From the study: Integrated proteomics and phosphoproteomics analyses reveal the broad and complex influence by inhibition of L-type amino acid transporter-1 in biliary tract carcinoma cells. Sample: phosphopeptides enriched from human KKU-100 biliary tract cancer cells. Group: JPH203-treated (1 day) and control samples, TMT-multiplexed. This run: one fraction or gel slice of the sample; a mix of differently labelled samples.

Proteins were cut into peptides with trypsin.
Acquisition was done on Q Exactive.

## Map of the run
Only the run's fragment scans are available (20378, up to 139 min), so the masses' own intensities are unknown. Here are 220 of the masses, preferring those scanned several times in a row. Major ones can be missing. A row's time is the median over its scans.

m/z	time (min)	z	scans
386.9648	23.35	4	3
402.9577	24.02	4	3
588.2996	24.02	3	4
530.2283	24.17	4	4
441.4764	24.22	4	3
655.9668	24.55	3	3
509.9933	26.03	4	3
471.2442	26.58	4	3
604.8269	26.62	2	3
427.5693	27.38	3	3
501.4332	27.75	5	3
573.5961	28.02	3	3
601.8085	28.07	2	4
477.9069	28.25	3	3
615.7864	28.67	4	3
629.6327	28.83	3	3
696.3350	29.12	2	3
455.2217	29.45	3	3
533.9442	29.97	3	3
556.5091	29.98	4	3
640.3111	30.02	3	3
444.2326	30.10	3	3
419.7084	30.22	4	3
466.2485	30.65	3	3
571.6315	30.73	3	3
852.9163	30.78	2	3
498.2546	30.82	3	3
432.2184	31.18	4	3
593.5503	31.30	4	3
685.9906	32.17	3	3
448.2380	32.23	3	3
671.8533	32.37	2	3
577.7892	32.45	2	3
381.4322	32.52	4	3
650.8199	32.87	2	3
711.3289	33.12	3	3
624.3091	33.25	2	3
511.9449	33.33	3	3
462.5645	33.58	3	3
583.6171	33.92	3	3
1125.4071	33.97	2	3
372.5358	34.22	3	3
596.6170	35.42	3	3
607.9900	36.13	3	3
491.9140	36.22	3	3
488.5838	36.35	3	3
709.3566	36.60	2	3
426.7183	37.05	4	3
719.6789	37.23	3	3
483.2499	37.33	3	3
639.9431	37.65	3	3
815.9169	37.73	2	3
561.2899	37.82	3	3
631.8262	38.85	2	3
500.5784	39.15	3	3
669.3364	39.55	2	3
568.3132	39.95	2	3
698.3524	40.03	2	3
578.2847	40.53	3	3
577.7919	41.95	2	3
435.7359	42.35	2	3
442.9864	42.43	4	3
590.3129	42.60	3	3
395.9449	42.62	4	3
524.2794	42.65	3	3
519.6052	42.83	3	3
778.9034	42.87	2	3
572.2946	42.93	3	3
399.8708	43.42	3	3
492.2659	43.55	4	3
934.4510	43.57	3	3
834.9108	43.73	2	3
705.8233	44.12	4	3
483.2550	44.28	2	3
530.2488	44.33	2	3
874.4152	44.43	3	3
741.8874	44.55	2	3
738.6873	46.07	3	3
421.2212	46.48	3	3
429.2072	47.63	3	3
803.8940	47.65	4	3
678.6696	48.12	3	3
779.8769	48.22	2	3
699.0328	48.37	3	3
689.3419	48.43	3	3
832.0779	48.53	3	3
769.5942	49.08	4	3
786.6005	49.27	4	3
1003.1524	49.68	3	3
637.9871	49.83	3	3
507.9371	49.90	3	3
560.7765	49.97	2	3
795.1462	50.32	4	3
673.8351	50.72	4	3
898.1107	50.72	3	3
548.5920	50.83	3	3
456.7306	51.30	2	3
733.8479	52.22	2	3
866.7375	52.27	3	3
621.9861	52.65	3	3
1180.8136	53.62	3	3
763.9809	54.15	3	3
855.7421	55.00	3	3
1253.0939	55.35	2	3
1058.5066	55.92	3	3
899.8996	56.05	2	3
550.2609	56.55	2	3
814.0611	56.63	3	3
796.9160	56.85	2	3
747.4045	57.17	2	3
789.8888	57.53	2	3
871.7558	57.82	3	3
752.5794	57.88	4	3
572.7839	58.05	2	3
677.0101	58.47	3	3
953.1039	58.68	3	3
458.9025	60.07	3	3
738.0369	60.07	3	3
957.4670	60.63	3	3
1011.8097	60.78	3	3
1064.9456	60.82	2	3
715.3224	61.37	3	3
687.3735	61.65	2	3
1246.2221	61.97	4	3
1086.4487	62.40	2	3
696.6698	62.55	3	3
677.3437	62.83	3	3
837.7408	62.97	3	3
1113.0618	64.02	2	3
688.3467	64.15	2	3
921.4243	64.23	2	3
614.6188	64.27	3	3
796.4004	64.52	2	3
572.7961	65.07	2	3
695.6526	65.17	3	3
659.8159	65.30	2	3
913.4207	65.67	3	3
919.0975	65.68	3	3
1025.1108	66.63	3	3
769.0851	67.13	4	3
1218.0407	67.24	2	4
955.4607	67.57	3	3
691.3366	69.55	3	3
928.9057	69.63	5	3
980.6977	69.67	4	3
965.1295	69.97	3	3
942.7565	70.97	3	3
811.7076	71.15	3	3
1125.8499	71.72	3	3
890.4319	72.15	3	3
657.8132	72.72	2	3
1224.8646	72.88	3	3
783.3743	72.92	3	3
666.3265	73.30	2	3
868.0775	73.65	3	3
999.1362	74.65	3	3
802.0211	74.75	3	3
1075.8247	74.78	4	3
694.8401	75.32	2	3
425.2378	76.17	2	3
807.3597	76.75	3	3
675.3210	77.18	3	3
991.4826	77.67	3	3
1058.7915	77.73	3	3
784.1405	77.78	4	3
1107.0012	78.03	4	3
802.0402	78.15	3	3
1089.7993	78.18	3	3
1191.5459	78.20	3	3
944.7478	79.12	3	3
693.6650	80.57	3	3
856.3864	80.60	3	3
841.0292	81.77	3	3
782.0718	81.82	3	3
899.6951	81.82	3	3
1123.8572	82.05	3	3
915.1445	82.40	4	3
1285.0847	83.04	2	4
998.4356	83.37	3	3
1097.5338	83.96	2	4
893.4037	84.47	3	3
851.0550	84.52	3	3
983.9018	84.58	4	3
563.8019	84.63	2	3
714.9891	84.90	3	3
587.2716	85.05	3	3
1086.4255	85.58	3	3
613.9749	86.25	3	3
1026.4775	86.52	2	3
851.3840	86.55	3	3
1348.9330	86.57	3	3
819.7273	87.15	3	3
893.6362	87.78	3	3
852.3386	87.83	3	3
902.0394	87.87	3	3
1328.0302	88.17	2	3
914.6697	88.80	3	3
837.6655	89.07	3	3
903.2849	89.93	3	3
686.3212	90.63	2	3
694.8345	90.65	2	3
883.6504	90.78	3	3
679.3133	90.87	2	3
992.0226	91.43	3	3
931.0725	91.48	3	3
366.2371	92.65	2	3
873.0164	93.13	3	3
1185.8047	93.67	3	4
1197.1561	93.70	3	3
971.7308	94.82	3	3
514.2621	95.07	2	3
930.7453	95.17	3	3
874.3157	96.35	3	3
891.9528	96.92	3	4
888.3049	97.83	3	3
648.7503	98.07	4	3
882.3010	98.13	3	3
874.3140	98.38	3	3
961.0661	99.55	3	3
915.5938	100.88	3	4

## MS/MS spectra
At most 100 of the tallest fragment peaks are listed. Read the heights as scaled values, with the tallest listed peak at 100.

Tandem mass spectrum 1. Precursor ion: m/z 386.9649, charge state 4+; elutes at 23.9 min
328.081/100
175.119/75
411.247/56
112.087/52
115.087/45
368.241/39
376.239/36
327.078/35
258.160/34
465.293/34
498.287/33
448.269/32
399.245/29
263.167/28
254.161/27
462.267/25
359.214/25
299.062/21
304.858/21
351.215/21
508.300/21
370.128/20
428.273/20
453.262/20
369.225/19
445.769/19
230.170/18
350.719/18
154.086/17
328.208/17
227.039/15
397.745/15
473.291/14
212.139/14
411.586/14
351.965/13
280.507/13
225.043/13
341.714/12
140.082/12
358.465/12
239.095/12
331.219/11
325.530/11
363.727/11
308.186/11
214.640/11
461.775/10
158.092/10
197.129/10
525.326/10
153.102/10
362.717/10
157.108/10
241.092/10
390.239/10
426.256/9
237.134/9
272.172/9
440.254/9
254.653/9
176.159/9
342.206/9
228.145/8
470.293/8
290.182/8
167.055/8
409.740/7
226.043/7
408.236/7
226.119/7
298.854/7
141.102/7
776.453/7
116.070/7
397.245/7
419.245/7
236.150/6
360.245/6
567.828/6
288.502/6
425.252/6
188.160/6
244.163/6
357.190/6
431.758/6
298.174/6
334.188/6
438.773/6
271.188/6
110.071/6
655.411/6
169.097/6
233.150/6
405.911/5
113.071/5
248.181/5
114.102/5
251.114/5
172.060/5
Best hit: [+229.1629]-ERPART[+79.9663]PPRR
Confidence: very strong
Protein: Zinc finger CCCH domain-containing protein 18 (ZC3H18, Q86VM9)
Peaks accounted for: [(112.087, "immonium R-17"), (157.108, "y1-18"), (158.092, "y1-17"), (175.119, "y1"), (214.640, "y3^2"), (230.170, "cleaved tag"), (254.653, "y4-17^2"), (258.160, "b2^2"), (263.167, "y4^2"), (280.507, "b5^3"), (298.174, "b3-17^2"), (331.219, "y2"), (342.206, "b4^2"), (351.215, "internal PPR"), (359.214, "b1"), (411.247, "y3-17"), (428.273, "y3"), (461.775, "b6-98^2"), (498.287, "b2-17"), (508.300, "y4-17"), (525.326, "y4")]

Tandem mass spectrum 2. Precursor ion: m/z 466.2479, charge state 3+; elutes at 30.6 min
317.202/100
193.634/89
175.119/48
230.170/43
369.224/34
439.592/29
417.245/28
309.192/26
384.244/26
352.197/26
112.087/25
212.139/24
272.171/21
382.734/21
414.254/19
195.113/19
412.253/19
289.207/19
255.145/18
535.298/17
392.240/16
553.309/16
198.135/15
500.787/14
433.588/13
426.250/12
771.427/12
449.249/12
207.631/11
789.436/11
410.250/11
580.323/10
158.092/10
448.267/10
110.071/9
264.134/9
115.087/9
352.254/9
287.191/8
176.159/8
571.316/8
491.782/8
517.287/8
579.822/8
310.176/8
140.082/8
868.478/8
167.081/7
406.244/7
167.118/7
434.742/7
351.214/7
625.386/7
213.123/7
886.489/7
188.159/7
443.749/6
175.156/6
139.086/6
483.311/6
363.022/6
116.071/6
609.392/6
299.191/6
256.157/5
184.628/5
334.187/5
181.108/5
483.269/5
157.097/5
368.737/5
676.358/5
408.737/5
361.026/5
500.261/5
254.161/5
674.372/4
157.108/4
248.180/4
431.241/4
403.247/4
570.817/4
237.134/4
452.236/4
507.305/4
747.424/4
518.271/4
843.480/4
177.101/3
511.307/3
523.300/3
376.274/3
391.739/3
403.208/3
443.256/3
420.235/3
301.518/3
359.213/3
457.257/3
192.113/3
Best hit: [+229.1629]-SPPPRS[+79.9663]PPPR
Confidence: very strong
Protein: Nuclear envelope pore membrane protein POM 121 (POM121, Q96HA1)
Peaks accounted for: [(112.087, "immonium R-17"), (157.108, "y1-18"), (158.092, "y1-17"), (175.119, "y1"), (230.170, "cleaved tag"), (254.161, "y2-18"), (255.145, "y2-17"), (272.171, "y2"), (289.207, "a1"), (317.202, "b1"), (351.214, "y3-18"), (352.197, "y3-17"), (369.224, "y3"), (382.734, "b5^2"), (414.254, "b2"), (417.245, "b6-98^2"), (433.588, "p-98^3"), (443.256, "y8-98^2"), (448.267, "y4-18"), (449.249, "y4-17"), (483.311, "a3"), (491.782, "y9-98^2"), (511.307, "b3"), (535.298, "y5-98")]

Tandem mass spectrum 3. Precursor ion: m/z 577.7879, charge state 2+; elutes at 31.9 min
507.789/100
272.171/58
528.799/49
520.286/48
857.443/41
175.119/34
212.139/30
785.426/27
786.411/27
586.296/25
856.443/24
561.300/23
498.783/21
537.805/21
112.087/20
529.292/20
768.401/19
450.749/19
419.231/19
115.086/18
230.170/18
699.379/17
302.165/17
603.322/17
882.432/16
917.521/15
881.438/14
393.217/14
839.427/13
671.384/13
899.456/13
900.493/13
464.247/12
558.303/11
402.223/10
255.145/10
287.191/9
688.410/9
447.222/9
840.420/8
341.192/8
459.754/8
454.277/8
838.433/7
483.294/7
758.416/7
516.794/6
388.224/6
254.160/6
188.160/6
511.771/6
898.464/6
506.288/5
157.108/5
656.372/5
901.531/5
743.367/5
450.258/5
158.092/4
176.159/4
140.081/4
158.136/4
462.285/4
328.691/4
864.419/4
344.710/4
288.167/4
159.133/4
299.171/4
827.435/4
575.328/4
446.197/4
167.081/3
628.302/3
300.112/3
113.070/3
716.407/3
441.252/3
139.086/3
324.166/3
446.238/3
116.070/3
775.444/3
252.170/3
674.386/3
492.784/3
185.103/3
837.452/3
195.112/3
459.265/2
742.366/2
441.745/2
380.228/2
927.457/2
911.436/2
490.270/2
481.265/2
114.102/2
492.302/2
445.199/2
Best hit: [+229.1629]-GC[+57.0215]RLS[+79.9663]PR
Confidence: very strong
Protein: CTP synthase 1 (CTPS1, P17812)
Peaks accounted for: [(112.087, "immonium R-17"), (157.108, "y1-18"), (158.092, "y1-17"), (175.119, "y1"), (230.170, "cleaved tag"), (254.160, "y2-18"), (255.145, "y2-17"), (272.171, "y2"), (287.191, "b1"), (341.192, "y3-98"), (393.217, "b5-98^2"), (419.231, "a2"), (441.745, "b6-98^2"), (447.222, "b2"), (454.277, "y4-98"), (528.799, "p-98^2"), (575.328, "a3"), (586.296, "b3-17"), (603.322, "b3"), (688.410, "a4"), (699.379, "b4-17"), (716.407, "b4"), (785.426, "b5-98")]

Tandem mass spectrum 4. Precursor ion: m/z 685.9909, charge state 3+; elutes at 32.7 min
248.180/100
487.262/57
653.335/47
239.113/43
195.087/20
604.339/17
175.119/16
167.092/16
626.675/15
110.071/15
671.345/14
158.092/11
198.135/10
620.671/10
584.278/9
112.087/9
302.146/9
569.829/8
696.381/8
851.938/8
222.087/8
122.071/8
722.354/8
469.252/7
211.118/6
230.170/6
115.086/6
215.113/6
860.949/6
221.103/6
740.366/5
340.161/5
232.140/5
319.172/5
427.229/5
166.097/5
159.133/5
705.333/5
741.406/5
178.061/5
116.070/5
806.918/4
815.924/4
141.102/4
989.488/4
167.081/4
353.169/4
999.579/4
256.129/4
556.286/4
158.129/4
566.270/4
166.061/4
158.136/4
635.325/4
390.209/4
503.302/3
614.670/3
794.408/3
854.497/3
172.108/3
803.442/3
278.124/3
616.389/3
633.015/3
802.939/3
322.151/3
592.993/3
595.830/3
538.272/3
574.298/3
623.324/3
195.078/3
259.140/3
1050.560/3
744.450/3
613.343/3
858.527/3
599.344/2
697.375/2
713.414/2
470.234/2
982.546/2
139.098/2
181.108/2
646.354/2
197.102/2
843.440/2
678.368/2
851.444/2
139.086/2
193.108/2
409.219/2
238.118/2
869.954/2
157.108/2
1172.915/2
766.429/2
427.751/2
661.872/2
Best hit: [+229.1629]-THTTALAGRS[+79.9663]PS[+79.9663]PASGR
Confidence: very strong
Protein: Serine/arginine repetitive matrix protein 2 (SRRM2, Q9UQ35)
Peaks accounted for: [(110.071, "immonium H"), (112.087, "immonium R-17"), (157.108, "y1-18"), (158.092, "y1-17"), (175.119, "y1"), (215.113, "y2-17"), (230.170, "cleaved tag"), (232.140, "y2"), (238.118, "internal PAS-18"), (256.129, "internal PAS"), (302.146, "y3-17"), (319.172, "y3"), (322.151, "internal HTT-18"), (340.161, "internal HTT"), (390.209, "y4"), (427.751, "b6^2"), (469.252, "y5-18"), (470.234, "y5-17"), (487.262, "y5"), (556.286, "y6-98"), (569.829, "b9^2"), (604.339, "b10-98^2"), (653.335, "b10^2"), (713.414, "a5"), (741.406, "b5"), (854.497, "b6"), (982.546, "b8")]

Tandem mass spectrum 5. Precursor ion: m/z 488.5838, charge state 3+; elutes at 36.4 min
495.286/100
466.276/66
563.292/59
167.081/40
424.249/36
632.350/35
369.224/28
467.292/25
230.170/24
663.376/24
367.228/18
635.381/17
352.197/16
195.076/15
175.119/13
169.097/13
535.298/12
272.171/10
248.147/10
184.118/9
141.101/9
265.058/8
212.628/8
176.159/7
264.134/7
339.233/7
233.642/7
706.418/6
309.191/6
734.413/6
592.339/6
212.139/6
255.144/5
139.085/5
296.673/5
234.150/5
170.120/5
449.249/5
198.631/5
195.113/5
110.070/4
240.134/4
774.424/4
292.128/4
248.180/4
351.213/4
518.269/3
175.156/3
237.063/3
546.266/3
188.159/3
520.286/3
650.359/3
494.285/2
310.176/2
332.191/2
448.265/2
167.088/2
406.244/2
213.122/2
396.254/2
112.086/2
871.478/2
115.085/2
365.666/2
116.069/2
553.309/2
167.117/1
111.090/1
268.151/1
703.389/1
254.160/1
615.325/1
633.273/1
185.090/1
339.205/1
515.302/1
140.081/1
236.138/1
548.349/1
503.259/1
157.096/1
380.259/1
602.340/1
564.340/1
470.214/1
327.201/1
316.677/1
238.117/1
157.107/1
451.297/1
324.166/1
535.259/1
Best hit: [+229.1629]-HGAPAAPS[+79.9663]PPPR
Confidence: very strong
Protein: TBC1 domain family member 10B (TBC1D10B, Q4KMP7)
Peaks accounted for: [(110.070, "immonium H"), (112.086, "immonium R-17"), (141.101, "internal AP-28"), (157.107, "y1-18"), (167.117, "internal PP-28"), (169.097, "internal AP"), (175.119, "y1"), (184.118, "b1^2"), (195.113, "internal PP"), (212.628, "b2^2"), (230.170, "cleaved tag"), (233.642, "y4^2"), (237.063, "internal PS[+79.9663]-28"), (240.134, "internal APA"), (248.147, "b3^2"), (254.160, "y2-18"), (255.144, "y2-17"), (265.058, "internal PS[+79.9663]"), (268.151, "y5-98^2"), (272.171, "y2"), (296.673, "b4^2"), (316.677, "y6-98^2"), (332.191, "b5^2"), (339.233, "a1"), (351.213, "y3-18"), (352.197, "y3-17"), (365.666, "y6^2"), (367.228, "b1"), (369.224, "y3"), (396.254, "a2"), (406.244, "b2-18"), (424.249, "b2"), (448.265, "y4-18"), (449.249, "y4-17"), (466.276, "y4"), (467.292, "a3"), (495.286, "b3"), (535.298, "y5-98"), (564.340, "a4"), (592.339, "b4"), (632.350, "y6-98"), (633.273, "y5"), (635.381, "a5"), (663.376, "b5"), (703.389, "y7-98"), (706.418, "a6"), (734.413, "b6"), (774.424, "y8-98"), (871.478, "y9-98")]

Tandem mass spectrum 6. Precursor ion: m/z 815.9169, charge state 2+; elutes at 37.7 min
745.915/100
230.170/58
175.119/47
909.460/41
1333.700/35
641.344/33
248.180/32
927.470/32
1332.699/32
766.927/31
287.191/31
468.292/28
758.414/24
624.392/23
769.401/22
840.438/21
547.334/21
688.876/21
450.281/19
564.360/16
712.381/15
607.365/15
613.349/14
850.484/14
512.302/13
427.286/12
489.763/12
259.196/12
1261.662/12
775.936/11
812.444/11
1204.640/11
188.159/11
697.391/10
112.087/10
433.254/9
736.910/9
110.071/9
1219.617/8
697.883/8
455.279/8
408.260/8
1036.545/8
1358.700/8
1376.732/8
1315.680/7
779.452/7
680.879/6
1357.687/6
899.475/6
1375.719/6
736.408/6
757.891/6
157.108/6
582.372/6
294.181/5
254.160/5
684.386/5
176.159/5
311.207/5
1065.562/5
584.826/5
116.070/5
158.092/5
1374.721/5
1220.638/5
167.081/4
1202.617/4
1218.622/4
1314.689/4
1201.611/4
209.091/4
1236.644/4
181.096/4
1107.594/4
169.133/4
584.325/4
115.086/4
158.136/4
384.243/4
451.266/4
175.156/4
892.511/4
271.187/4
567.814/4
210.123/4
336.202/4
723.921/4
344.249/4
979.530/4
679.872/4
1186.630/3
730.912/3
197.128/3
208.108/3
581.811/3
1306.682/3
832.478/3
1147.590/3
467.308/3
Best hit: [+229.1629]-GPAGEAGAS[+79.9663]PPVRR
Confidence: very strong
Protein: Beta-2-syntrophin (SNTB2, Q13425)
Peaks accounted for: [(112.087, "immonium R-17"), (157.108, "y1-18"), (158.092, "y1-17"), (175.119, "y1"), (230.170, "cleaved tag"), (259.196, "a1"), (287.191, "b1"), (294.181, "internal PPV"), (384.243, "b2"), (427.286, "a3"), (450.281, "internal PPVR"), (455.279, "b3"), (512.302, "b4"), (607.365, "y5-17"), (613.349, "a5"), (624.392, "y5"), (641.344, "b5"), (679.872, "b13-98^2"), (684.386, "a6"), (712.381, "b6"), (766.927, "p-98^2"), (769.401, "b7"), (812.444, "a8"), (840.438, "b8"), (892.511, "y9-98"), (909.460, "b9-98")]

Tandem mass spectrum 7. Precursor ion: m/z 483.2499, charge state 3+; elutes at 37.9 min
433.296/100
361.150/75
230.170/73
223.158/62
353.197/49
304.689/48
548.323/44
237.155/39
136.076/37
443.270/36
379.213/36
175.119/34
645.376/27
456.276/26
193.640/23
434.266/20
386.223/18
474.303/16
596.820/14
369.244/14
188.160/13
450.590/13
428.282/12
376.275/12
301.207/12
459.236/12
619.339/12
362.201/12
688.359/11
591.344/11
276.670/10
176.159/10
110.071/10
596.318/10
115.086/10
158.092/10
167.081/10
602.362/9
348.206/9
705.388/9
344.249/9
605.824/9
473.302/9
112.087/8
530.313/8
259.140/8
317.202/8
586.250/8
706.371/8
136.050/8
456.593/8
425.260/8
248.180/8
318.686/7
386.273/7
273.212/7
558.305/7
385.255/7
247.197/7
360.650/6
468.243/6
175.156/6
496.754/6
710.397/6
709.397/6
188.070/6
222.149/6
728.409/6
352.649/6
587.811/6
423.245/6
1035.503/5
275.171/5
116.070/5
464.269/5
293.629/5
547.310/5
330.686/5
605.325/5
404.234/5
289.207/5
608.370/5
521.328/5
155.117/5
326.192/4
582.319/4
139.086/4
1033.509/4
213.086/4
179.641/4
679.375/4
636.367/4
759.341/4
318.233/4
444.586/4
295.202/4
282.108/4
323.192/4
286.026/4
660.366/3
Best hit: [+229.1629]-RSYS[+79.9663]PDGK[+229.1629]
Confidence: very strong
Protein: Matrin-3 (MATR3, P43243)
Peaks accounted for: [(112.087, "immonium R-17"), (136.076, "immonium Y"), (193.640, "b1^2"), (230.170, "cleaved tag"), (237.155, "b2^2"), (318.686, "b3^2"), (323.192, "y4^2"), (353.197, "b4-98^2"), (376.275, "y1"), (386.273, "b1"), (433.296, "y2"), (450.590, "p-98^3"), (456.276, "b2-17"), (459.236, "b6-98^2"), (473.302, "b2"), (530.313, "y3-18"), (548.323, "y3"), (608.370, "a3"), (619.339, "b3-17"), (636.367, "b3"), (645.376, "y4"), (705.388, "b4-98")]

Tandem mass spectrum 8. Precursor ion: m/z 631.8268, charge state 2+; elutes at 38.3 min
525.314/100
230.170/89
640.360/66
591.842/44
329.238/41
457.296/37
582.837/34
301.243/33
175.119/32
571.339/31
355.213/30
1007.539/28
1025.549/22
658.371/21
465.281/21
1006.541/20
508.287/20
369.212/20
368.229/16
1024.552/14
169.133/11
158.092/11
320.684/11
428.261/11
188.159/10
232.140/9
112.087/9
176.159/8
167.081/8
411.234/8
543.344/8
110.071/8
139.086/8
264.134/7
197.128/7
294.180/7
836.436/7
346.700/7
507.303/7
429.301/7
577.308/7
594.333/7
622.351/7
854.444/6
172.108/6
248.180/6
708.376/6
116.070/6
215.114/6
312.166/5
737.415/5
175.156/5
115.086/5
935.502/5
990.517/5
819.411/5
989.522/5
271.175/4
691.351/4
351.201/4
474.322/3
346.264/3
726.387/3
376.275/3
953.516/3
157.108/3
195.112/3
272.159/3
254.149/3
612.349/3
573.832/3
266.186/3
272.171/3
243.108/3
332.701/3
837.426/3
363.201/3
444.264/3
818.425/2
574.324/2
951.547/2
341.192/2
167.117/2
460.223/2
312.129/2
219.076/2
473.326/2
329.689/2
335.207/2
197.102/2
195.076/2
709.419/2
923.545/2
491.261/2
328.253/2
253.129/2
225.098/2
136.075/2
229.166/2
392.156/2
Best hit: [+229.1629]-VQNS[+79.9663]PPVGR
Confidence: very strong
Protein: Transforming acidic coiled-coil-containing protein 2 (TACC2, O95359)
Peaks accounted for: [(112.087, "immonium R-17"), (157.108, "y1-18"), (158.092, "y1-17"), (167.117, "internal PP-28"), (169.133, "internal PV-28"), (175.119, "y1"), (195.112, "internal PP"), (197.128, "internal PV"), (215.114, "y2-17"), (230.170, "cleaved tag"), (232.140, "y2"), (243.108, "internal QN"), (254.149, "internal PVG"), (294.180, "internal PPV"), (301.243, "a1"), (329.238, "b1"), (351.201, "internal PPVG"), (411.234, "y4-17"), (428.261, "y4"), (429.301, "a2"), (457.296, "b2"), (508.287, "y5-17"), (525.314, "y5"), (543.344, "a3"), (571.339, "b3"), (582.837, "p-98^2"), (594.333, "y6-98"), (640.360, "b4-98"), (708.376, "y7-98"), (737.415, "b5-98"), (836.436, "y8-98")]

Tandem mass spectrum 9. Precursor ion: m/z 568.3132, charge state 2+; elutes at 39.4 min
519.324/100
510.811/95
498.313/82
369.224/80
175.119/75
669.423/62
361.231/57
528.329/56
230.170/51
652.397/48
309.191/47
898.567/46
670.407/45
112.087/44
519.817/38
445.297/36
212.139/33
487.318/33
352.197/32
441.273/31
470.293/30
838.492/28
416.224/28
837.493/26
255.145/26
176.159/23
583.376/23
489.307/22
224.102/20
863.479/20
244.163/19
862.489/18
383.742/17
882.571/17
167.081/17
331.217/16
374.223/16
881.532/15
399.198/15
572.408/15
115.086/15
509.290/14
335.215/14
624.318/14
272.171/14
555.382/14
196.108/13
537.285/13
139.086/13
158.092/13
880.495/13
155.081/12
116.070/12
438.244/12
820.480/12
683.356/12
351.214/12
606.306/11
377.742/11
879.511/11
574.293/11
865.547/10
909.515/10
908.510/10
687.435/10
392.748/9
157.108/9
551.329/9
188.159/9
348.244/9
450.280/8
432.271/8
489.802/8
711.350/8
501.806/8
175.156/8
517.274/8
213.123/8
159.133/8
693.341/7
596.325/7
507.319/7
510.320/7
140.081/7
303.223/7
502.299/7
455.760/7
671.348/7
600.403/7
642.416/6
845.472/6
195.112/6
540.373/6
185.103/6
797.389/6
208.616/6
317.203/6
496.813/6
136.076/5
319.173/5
Best hit: [+229.1629]-TRLS[+79.9663]PPR
Confidence: very strong
Protein: RNA-binding protein 14 (RBM14, Q96PK6)
Peaks accounted for: [(112.087, "immonium R-17"), (157.108, "y1-18"), (158.092, "y1-17"), (175.119, "y1"), (230.170, "cleaved tag"), (255.145, "y2-17"), (272.171, "y2"), (303.223, "a1"), (331.217, "b1"), (335.215, "b4-98^2"), (351.214, "y3-18"), (352.197, "y3-17"), (369.224, "y3"), (383.742, "b5-98^2"), (432.271, "b6-98^2"), (438.244, "y4-98"), (470.293, "b2-17"), (487.318, "b2"), (519.324, "p-98^2"), (551.329, "y5-98"), (572.408, "a3"), (583.376, "b3-17"), (600.403, "b3"), (669.423, "b4-98")]

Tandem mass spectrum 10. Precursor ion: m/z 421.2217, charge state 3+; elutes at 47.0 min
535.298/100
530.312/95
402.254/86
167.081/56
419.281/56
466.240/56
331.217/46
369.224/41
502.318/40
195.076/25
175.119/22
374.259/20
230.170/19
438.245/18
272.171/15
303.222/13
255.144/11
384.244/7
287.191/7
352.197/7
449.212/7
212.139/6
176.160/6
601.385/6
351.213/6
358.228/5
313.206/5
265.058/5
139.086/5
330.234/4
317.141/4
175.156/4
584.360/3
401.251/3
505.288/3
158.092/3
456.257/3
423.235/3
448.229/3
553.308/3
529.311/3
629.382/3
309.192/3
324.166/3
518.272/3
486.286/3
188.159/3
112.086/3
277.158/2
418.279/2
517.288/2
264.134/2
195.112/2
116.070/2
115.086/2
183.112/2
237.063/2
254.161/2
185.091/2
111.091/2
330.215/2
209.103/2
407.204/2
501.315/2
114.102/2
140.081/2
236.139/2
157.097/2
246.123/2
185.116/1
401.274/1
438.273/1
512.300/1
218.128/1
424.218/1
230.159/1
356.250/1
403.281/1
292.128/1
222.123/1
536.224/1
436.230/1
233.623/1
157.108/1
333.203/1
Best hit: [+229.1629]-TAQVPS[+79.9663]PPR
Confidence: very strong
Protein: Apoptotic chromatin condensation inducer in the nucleus (ACIN1, Q9UKV3)
Peaks accounted for: [(112.086, "immonium R-17"), (157.108, "y1-18"), (158.092, "y1-17"), (175.119, "y1"), (185.116, "y3^2"), (195.112, "internal PP"), (230.170, "cleaved tag"), (237.063, "internal PS[+79.9663]-28"), (254.161, "y2-18"), (255.144, "y2-17"), (265.058, "internal PS[+79.9663]"), (272.171, "y2"), (303.222, "a1"), (317.141, "y5^2"), (331.217, "b1"), (351.213, "y3-18"), (352.197, "y3-17"), (369.224, "y3"), (374.259, "a2"), (384.244, "b2-18"), (402.254, "b2"), (438.245, "y4-98"), (502.318, "a3"), (512.300, "b3-18"), (530.312, "b3"), (535.298, "y5-98"), (536.224, "y4"), (601.385, "a4"), (629.382, "b4")]

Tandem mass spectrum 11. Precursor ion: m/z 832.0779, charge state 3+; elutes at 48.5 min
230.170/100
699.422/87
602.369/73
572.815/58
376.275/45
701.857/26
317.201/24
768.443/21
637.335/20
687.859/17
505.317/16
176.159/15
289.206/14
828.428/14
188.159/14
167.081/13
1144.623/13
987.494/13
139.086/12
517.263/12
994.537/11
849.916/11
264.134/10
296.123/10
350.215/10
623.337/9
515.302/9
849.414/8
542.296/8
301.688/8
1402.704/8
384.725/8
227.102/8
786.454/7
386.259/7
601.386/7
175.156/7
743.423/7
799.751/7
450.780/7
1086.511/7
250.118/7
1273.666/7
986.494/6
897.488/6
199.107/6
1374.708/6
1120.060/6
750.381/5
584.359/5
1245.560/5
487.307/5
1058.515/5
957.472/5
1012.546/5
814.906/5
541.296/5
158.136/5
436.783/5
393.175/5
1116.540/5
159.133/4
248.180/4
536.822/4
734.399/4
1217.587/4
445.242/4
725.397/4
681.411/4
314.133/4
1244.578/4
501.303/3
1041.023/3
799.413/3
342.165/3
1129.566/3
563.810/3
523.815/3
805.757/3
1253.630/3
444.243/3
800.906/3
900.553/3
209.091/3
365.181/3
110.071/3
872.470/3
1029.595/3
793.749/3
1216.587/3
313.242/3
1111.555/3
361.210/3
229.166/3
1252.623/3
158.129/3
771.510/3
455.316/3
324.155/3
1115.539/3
Best hit: [+229.1629]-SPK[+229.1629]EEDEEPES[+79.9663]PPEK[+229.1629]
Confidence: very strong
Protein: Nuclear ubiquitous casein and cyclin-dependent kinase substrate 1 (NUCKS1, Q9H1E3)
Peaks accounted for: [(199.107, "internal EP-28"), (209.091, "internal EP-18"), (227.102, "internal EP"), (230.170, "cleaved tag"), (289.206, "a1"), (301.688, "y3^2"), (317.201, "b1"), (324.155, "internal PPE"), (350.215, "y4^2"), (376.275, "y1"), (384.725, "y5-98^2"), (386.259, "b3^2"), (450.780, "b4^2"), (455.316, "internal PK[+229.1629]"), (487.307, "y2-18"), (505.317, "y2"), (515.302, "b5^2"), (563.810, "b6-18^2"), (572.815, "b6^2"), (584.359, "y3-18"), (602.369, "y3"), (637.335, "b7^2"), (681.411, "y4-18"), (699.422, "y4"), (701.857, "b8^2"), (750.381, "b9^2"), (768.443, "y5-98"), (771.510, "b3"), (799.413, "p-98^3"), (799.751, "p-98^3 iso1"), (814.906, "b10^2"), (828.428, "internal PK[+229.1629]EED"), (849.414, "b11-98^2"), (849.916, "b11-98^2 iso1"), (897.488, "y6-98"), (900.553, "b4"), (957.472, "internal PK[+229.1629]EEDE"), (994.537, "y7-98"), (1029.595, "b5"), (1144.623, "b6"), (1252.623, "y9-98"), (1253.630, "y9-98 iso1"), (1273.666, "b7"), (1374.708, "a8"), (1402.704, "b8")]

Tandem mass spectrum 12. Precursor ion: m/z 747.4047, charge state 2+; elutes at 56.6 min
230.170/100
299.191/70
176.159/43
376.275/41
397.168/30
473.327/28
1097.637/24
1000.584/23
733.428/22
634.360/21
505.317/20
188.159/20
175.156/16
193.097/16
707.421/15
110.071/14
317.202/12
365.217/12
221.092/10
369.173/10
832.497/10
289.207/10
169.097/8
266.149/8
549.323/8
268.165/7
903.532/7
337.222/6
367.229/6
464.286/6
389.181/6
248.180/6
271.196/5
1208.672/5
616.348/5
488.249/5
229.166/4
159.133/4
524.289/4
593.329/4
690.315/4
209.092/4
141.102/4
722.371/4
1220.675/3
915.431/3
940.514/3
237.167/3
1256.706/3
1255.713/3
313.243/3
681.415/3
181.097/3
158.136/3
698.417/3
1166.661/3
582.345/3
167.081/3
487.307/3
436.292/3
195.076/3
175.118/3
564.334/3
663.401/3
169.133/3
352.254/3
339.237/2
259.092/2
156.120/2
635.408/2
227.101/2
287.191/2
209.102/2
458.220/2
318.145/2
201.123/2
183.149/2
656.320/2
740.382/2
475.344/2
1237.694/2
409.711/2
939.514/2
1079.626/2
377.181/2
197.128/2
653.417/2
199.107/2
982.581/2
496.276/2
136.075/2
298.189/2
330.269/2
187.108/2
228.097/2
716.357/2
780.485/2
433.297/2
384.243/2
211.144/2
Best hit: [+229.1629]-S[+79.9663]PPAVVEEK[+229.1629]
Confidence: very strong
Protein: Zinc finger protein 618 (ZNF618, Q5T7W0)
Peaks accounted for: [(230.170, "cleaved tag"), (266.149, "internal PPA"), (268.165, "internal PAV"), (365.217, "internal PPAV"), (369.173, "a1"), (376.275, "y1"), (397.168, "b1"), (464.286, "internal PPAVV"), (487.307, "y2-18"), (496.276, "internal PAVVE"), (505.317, "y2"), (549.323, "y8^2"), (564.334, "b4-98"), (593.329, "internal PPAVVE"), (616.348, "y3-18"), (634.360, "y3"), (663.401, "b5-98"), (698.417, "p-98^2"), (733.428, "y4"), (832.497, "y5"), (903.532, "y6"), (982.581, "y7-18"), (1000.584, "y7"), (1079.626, "y8-18"), (1097.637, "y8")]

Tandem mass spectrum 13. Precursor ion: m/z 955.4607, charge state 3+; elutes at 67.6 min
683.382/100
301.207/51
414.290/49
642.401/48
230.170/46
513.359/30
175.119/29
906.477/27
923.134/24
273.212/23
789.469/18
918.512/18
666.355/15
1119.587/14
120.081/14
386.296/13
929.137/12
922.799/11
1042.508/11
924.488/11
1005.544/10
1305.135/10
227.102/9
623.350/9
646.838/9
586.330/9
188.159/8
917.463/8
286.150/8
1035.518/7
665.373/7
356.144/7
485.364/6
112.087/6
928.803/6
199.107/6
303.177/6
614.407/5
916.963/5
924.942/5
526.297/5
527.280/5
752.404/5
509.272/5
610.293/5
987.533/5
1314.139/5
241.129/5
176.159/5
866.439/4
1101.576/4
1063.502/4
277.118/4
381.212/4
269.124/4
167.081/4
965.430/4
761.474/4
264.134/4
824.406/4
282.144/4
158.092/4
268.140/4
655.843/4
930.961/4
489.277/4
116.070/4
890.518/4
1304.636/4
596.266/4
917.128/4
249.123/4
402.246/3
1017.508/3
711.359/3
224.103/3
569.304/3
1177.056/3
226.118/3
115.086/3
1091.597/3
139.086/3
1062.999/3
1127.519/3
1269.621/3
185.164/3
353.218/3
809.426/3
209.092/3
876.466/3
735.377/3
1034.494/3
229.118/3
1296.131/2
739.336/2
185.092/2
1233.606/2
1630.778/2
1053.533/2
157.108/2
Best hit: [+229.1629]-ALVEFESNPEETREPGS[+79.9663]PPSVQR
Confidence: very strong
Protein: Coiled-coil domain-containing protein 86 (CCDC86, Q9H6F5)
Peaks accounted for: [(112.087, "immonium R-17"), (120.081, "immonium F"), (157.108, "y1-18"), (158.092, "y1-17"), (167.081, "internal PS-18"), (175.119, "y1"), (185.092, "internal PS"), (199.107, "internal PE-28"), (209.092, "internal PE-18"), (227.102, "internal PE"), (229.118, "internal VE"), (230.170, "cleaved tag"), (249.123, "internal EF-28"), (264.134, "internal PPS-18"), (273.212, "a1"), (277.118, "internal EF"), (282.144, "internal PPS"), (286.150, "y2-17"), (301.207, "b1"), (303.177, "y2"), (356.144, "internal PEE"), (381.212, "internal PPSV"), (386.296, "a2"), (402.246, "y3"), (414.290, "b2"), (485.364, "a3"), (489.277, "y4"), (509.272, "internal PPSVQ"), (513.359, "b3"), (569.304, "y5-17"), (586.330, "y5"), (614.407, "a4"), (642.401, "b4"), (646.838, "y12-98^2"), (665.373, "y6-18"), (666.355, "y6-17"), (683.382, "y6"), (711.359, "y13-98^2"), (752.404, "y7-98"), (761.474, "a5"), (789.469, "b5"), (809.426, "y8-98"), (824.406, "y15-98^2"), (866.439, "b13^2"), (890.518, "a6"), (906.477, "y9-98"), (918.512, "b6"), (922.799, "p-98^3"), (923.134, "p-98^3 iso1"), (924.942, "y17-98^2"), (930.961, "b14^2"), (987.533, "b7-18"), (1005.544, "b7"), (1035.518, "y10-98"), (1042.508, "b17-98^2"), (1062.999, "y19-98^2"), (1063.502, "y19-98^2 iso1"), (1091.597, "a8"), (1101.576, "b8-18"), (1119.587, "b8"), (1127.519, "y20-98^2"), (1177.056, "y21-98^2"), (1233.606, "y22-98^2")]

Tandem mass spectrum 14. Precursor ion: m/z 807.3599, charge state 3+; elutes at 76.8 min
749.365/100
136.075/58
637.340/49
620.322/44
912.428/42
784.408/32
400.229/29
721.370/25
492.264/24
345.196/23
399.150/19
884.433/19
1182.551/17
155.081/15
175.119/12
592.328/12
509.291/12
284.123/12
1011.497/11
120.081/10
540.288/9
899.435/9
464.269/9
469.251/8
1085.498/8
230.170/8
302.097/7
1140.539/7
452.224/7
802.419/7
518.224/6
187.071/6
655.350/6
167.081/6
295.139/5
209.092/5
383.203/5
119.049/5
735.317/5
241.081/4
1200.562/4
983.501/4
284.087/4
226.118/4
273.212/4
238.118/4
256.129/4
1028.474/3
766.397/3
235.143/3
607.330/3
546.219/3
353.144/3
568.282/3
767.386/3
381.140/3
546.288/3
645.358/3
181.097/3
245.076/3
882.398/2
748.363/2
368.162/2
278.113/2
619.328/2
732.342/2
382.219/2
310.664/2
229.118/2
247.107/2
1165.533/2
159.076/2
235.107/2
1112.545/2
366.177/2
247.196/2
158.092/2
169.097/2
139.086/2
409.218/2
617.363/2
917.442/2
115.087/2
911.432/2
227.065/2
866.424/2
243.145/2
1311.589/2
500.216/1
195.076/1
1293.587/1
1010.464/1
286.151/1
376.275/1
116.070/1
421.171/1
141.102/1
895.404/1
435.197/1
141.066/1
Best hit: [+229.1629]-DFQEYVEPGEDFPAS[+79.9663]PQR
Confidence: very strong
Protein: Cytoplasmic dynein 1 light intermediate chain 1 (DYNC1LI1, Q9Y6G9)
Peaks accounted for: [(120.081, "immonium F"), (136.075, "immonium Y"), (141.102, "internal PA-28"), (155.081, "internal PG"), (158.092, "y1-17"), (159.076, "internal GE-28"), (169.097, "internal PA"), (175.119, "y1"), (187.071, "internal GE"), (226.118, "internal PQ"), (227.065, "internal ED-18"), (229.118, "internal VE"), (230.170, "cleaved tag"), (245.076, "internal ED"), (284.087, "internal GED-18"), (284.123, "internal EPG"), (286.151, "y2-17"), (302.097, "internal GED"), (345.196, "b1"), (368.162, "y6^2"), (382.219, "y3-18"), (383.203, "y3-17"), (399.150, "internal PGED"), (400.229, "y3"), (421.171, "internal QEY"), (464.269, "a2"), (469.251, "y4-98"), (492.264, "b2"), (540.288, "y5-98"), (546.219, "internal PGEDF"), (592.328, "a3"), (620.322, "b3"), (637.340, "y6-98"), (721.370, "a4"), (732.342, "b4-17"), (735.317, "y6"), (749.365, "b4"), (784.408, "y7-98"), (884.433, "a5"), (895.404, "b5-17"), (899.435, "y8-98"), (912.428, "b5"), (983.501, "a6"), (1011.497, "b6"), (1028.474, "y9-98"), (1085.498, "y10-98"), (1112.545, "a7"), (1140.539, "b7"), (1182.551, "y11-98"), (1311.589, "y12-98")]

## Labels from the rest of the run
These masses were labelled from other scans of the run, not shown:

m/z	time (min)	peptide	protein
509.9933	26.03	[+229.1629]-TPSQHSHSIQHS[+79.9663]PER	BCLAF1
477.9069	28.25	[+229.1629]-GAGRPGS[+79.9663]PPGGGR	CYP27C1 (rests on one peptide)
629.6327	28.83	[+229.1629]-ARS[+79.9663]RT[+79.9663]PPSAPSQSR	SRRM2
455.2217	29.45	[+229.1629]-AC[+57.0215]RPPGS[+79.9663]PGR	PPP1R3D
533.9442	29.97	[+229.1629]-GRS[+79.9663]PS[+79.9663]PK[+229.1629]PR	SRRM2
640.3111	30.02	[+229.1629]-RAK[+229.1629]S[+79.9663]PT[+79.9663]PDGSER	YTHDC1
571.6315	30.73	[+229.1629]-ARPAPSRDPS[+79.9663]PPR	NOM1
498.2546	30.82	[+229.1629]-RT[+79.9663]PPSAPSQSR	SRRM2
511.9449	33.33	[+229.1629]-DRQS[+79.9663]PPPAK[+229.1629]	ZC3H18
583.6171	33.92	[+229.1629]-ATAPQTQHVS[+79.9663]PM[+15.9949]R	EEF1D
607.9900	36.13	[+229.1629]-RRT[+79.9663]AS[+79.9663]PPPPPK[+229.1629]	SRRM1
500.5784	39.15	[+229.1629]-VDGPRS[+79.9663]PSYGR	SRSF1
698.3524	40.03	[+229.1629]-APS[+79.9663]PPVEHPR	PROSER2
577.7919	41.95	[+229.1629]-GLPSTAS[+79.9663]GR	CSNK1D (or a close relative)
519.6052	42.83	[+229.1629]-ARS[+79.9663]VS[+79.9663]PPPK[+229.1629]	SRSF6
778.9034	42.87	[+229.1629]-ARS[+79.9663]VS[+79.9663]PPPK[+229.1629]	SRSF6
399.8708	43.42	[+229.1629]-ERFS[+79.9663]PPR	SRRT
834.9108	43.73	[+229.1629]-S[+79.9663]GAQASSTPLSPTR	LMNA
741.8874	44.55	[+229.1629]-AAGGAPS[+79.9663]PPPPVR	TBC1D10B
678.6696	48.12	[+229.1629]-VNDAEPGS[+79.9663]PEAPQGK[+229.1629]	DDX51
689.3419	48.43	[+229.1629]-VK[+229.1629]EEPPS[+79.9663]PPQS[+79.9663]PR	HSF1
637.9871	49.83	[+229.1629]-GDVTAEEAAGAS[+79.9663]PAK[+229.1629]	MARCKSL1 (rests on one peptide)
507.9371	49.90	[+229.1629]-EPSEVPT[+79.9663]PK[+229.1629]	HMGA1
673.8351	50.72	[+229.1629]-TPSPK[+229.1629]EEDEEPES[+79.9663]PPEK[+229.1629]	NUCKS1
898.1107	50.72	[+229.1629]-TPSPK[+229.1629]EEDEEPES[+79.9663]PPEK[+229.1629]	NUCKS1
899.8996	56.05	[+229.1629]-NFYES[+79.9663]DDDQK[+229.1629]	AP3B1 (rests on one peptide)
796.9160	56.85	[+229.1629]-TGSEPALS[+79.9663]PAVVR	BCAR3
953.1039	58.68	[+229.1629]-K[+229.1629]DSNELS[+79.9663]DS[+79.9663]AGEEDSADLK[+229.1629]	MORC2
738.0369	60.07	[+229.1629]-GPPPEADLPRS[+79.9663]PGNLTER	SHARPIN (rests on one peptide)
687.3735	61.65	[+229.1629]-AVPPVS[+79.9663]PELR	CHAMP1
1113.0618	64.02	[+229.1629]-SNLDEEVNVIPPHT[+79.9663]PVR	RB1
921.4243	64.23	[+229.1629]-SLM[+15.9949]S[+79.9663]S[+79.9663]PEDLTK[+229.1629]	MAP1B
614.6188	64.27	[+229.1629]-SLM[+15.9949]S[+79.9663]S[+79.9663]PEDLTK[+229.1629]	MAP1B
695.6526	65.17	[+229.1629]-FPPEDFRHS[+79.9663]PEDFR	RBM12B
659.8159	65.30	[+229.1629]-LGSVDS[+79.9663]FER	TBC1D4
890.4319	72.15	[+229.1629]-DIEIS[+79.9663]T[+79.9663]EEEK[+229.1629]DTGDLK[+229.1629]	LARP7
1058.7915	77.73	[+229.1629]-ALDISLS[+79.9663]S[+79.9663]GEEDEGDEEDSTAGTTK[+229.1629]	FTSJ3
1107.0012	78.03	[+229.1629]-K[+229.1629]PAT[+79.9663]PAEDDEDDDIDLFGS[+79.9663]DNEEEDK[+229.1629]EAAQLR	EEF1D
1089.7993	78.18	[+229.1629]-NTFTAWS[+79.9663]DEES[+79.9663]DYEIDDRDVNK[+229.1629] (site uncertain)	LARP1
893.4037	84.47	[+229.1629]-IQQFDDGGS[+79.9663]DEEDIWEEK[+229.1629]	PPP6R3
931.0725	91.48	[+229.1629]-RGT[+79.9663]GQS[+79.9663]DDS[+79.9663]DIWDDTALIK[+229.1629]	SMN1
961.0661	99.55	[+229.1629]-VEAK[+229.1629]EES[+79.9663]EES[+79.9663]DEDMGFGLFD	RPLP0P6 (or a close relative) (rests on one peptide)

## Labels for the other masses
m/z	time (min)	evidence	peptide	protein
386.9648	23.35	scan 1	[+229.1629]-ERPART[+79.9663]PPRR	ZC3H18
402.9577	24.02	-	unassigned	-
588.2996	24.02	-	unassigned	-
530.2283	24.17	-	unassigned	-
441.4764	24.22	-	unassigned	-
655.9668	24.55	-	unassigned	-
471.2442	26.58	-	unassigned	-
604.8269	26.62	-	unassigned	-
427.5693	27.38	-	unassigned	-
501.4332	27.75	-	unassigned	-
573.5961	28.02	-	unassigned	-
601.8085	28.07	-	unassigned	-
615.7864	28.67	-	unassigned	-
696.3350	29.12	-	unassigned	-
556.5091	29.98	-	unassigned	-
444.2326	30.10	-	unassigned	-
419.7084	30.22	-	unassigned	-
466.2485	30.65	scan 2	[+229.1629]-SPPPRS[+79.9663]PPPR	POM121
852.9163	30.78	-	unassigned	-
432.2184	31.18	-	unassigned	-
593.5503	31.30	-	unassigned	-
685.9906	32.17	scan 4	[+229.1629]-THTTALAGRS[+79.9663]PS[+79.9663]PASGR	SRRM2
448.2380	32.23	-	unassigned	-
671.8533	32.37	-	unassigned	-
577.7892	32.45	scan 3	[+229.1629]-GC[+57.0215]RLS[+79.9663]PR	CTPS1
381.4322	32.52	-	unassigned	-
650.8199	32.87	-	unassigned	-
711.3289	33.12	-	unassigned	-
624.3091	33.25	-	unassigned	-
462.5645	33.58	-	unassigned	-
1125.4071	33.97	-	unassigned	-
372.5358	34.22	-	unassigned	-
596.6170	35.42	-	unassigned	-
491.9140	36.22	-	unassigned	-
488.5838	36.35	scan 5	[+229.1629]-HGAPAAPS[+79.9663]PPPR	TBC1D10B
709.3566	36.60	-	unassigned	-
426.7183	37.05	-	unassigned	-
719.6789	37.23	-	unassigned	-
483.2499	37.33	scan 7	[+229.1629]-RSYS[+79.9663]PDGK[+229.1629]	MATR3
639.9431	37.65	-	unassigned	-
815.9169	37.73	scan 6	[+229.1629]-GPAGEAGAS[+79.9663]PPVRR	SNTB2
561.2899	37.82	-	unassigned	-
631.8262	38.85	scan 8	[+229.1629]-VQNS[+79.9663]PPVGR	TACC2
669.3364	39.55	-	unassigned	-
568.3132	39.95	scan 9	[+229.1629]-TRLS[+79.9663]PPR	RBM14
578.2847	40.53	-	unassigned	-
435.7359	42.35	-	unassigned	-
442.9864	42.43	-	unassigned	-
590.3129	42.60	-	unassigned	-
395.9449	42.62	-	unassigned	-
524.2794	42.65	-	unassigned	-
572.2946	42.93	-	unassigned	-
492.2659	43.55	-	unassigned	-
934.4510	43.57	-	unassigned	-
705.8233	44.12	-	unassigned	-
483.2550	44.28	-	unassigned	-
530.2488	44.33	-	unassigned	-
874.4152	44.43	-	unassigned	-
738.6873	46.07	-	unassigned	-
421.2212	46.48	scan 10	[+229.1629]-TAQVPS[+79.9663]PPR	ACIN1
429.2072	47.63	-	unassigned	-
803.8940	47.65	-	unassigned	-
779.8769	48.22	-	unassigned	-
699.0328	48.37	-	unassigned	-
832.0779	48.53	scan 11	[+229.1629]-SPK[+229.1629]EEDEEPES[+79.9663]PPEK[+229.1629]	NUCKS1
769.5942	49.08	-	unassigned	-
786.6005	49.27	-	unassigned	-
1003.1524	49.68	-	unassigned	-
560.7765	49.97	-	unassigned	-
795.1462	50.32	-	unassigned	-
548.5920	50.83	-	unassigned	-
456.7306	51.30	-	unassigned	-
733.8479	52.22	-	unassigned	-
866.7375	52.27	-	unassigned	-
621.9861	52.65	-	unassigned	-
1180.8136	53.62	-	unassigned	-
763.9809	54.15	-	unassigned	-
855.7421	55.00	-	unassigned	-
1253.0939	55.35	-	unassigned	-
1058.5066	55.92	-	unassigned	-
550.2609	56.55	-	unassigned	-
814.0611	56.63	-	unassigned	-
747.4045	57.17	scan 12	[+229.1629]-S[+79.9663]PPAVVEEK[+229.1629]	ZNF618
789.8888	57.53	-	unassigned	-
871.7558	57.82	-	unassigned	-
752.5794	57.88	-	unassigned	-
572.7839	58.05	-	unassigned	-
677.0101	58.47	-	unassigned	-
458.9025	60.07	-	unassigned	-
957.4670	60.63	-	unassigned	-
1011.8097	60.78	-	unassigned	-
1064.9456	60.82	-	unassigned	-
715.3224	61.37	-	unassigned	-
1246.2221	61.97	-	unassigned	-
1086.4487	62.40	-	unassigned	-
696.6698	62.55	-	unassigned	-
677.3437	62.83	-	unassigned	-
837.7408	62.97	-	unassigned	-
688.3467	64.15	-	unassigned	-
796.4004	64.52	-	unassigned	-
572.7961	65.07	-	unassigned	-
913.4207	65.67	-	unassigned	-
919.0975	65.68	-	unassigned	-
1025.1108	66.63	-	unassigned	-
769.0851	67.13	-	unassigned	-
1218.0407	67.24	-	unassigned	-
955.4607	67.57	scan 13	[+229.1629]-ALVEFESNPEETREPGS[+79.9663]PPSVQR	CCDC86
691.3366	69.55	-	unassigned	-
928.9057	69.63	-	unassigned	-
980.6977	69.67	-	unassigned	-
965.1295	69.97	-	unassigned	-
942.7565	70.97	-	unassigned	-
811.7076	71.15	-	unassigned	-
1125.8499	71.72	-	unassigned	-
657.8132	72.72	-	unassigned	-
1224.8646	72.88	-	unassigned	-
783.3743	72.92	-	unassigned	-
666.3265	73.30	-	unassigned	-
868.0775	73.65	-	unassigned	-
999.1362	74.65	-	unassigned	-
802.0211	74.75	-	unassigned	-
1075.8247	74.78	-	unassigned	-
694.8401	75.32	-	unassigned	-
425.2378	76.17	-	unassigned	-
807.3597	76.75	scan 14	[+229.1629]-DFQEYVEPGEDFPAS[+79.9663]PQR	DYNC1LI1
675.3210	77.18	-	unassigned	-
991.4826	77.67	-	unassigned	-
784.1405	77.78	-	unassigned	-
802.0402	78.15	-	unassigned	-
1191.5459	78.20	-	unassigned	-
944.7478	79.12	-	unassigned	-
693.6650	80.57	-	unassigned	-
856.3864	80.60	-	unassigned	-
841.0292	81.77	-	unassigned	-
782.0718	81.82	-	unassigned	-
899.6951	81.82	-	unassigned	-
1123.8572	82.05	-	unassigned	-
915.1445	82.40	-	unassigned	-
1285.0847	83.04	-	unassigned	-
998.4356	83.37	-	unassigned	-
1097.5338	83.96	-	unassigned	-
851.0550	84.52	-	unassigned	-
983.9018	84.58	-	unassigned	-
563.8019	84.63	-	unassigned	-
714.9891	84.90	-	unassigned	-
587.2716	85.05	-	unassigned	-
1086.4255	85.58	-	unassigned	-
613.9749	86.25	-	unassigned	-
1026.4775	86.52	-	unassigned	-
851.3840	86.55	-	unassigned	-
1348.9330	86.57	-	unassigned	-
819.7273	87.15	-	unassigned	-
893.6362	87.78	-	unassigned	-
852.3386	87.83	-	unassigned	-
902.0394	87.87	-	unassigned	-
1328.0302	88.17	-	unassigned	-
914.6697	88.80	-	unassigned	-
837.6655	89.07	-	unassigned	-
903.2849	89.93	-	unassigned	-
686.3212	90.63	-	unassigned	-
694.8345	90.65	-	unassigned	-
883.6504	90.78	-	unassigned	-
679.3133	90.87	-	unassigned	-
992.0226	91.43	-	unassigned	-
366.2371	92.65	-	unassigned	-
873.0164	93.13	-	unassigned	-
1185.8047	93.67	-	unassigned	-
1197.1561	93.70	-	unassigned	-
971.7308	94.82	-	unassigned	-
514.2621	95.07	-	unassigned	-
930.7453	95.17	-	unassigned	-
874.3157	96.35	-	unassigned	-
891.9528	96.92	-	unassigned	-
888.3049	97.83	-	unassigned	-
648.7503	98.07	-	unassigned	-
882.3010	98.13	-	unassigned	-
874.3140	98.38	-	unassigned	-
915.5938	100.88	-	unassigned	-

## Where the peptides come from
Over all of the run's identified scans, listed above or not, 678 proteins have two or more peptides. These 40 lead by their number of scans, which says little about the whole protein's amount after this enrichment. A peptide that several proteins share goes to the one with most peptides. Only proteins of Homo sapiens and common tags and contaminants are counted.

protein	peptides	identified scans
Serine/arginine repetitive matrix protein 2 (SRRM2, Q9UQ35)	82	287
Serine/arginine repetitive matrix protein 1 (SRRM1, Q8IYB3)	33	141
Large ribosomal subunit protein P2 (RPLP2, P05387)	3	110
Nuclear ubiquitous casein and cyclin-dependent kinase substrate 1 (NUCKS1, Q9H1E3)	11	55
Lamina-associated polypeptide 2, isoforms beta/gamma (TMPO, P42167)	6	45
Prelamin-A/C (LMNA, P02545)	7	38
Microtubule-associated protein 4 (MAP4, P27816)	5	38
Microtubule-associated protein 1B (MAP1B, P46821)	15	37
Elongation factor 1-delta (EEF1D, P29692)	7	36
Apoptotic chromatin condensation inducer in the nucleus (ACIN1, Q9UKV3)	6	35
Ran-binding protein 3 (RANBP3, Q9H6Z4)	2	34
RNA-binding motif protein, X chromosome (RBMX, P38159)	7	31
La-related protein 1 (LARP1, Q6PKG0)	7	30
Plasma membrane calcium-transporting ATPase 1 (ATP2B1, P20020)	4	30
Sequestosome-1 (SQSTM1, Q13501)	7	29
Ras GTPase-activating protein-binding protein 1 (G3BP1, Q13283)	3	29
TP53-binding protein 1 (TP53BP1, Q12888)	15	28
Bcl-2-associated transcription factor 1 (BCLAF1, Q9NYF8)	15	26
Nucleophosmin (NPM1, P06748)	9	25
Zinc finger protein 318 (ZNF318, Q5VUA4)	7	25
Neuroblast differentiation-associated protein AHNAK (AHNAK, Q09666)	6	25
Heat shock protein HSP 90-beta (HSP90AB1, P08238)	5	25
Eukaryotic translation initiation factor 2 subunit 2 (EIF2S2, P20042)	2	25
Zinc finger CCCH domain-containing protein 13 (ZC3H13, Q5T200)	16	24
Keratin, type II cytoskeletal 8 (KRT8, P05787)	9	22
Heterogeneous nuclear ribonucleoprotein A1 (HNRNPA1, P09651) (or a close relative)	5	21
DNA replication licensing factor MCM3 (MCM3, P25205)	2	21
Nucleolin (NCL, P19338)	2	21
Plectin (PLEC, Q15149)	4	20
182 kDa tankyrase-1-binding protein (TNKS1BP1, Q9C0C2)	11	19
E3 ubiquitin-protein ligase TRIP12 (TRIP12, Q14669)	8	19
Chromosome alignment-maintaining phosphoprotein 1 (CHAMP1, Q96JM3)	3	19
DNA topoisomerase 2-alpha (TOP2A, P11388)	6	18
Forkhead box protein K1 (FOXK1, P85037)	4	18
TBC1 domain family member 10B (TBC1D10B, Q4KMP7)	4	18
Pyruvate dehydrogenase E1 component subunit alpha, somatic form, mitochondrial (PDHA1, P08559)	2	18
Splicing factor 3B subunit 1 (SF3B1, O75533)	7	17
Protein PRRC2A (PRRC2A, P48634)	6	17
Isoform 5 of 3',5'-cyclic-AMP phosphodiesterase 4D (PDE4D, Q08499-6) (or a close relative)	5	17
Zinc finger CCCH domain-containing protein 18 (ZC3H18, Q86VM9)	4	16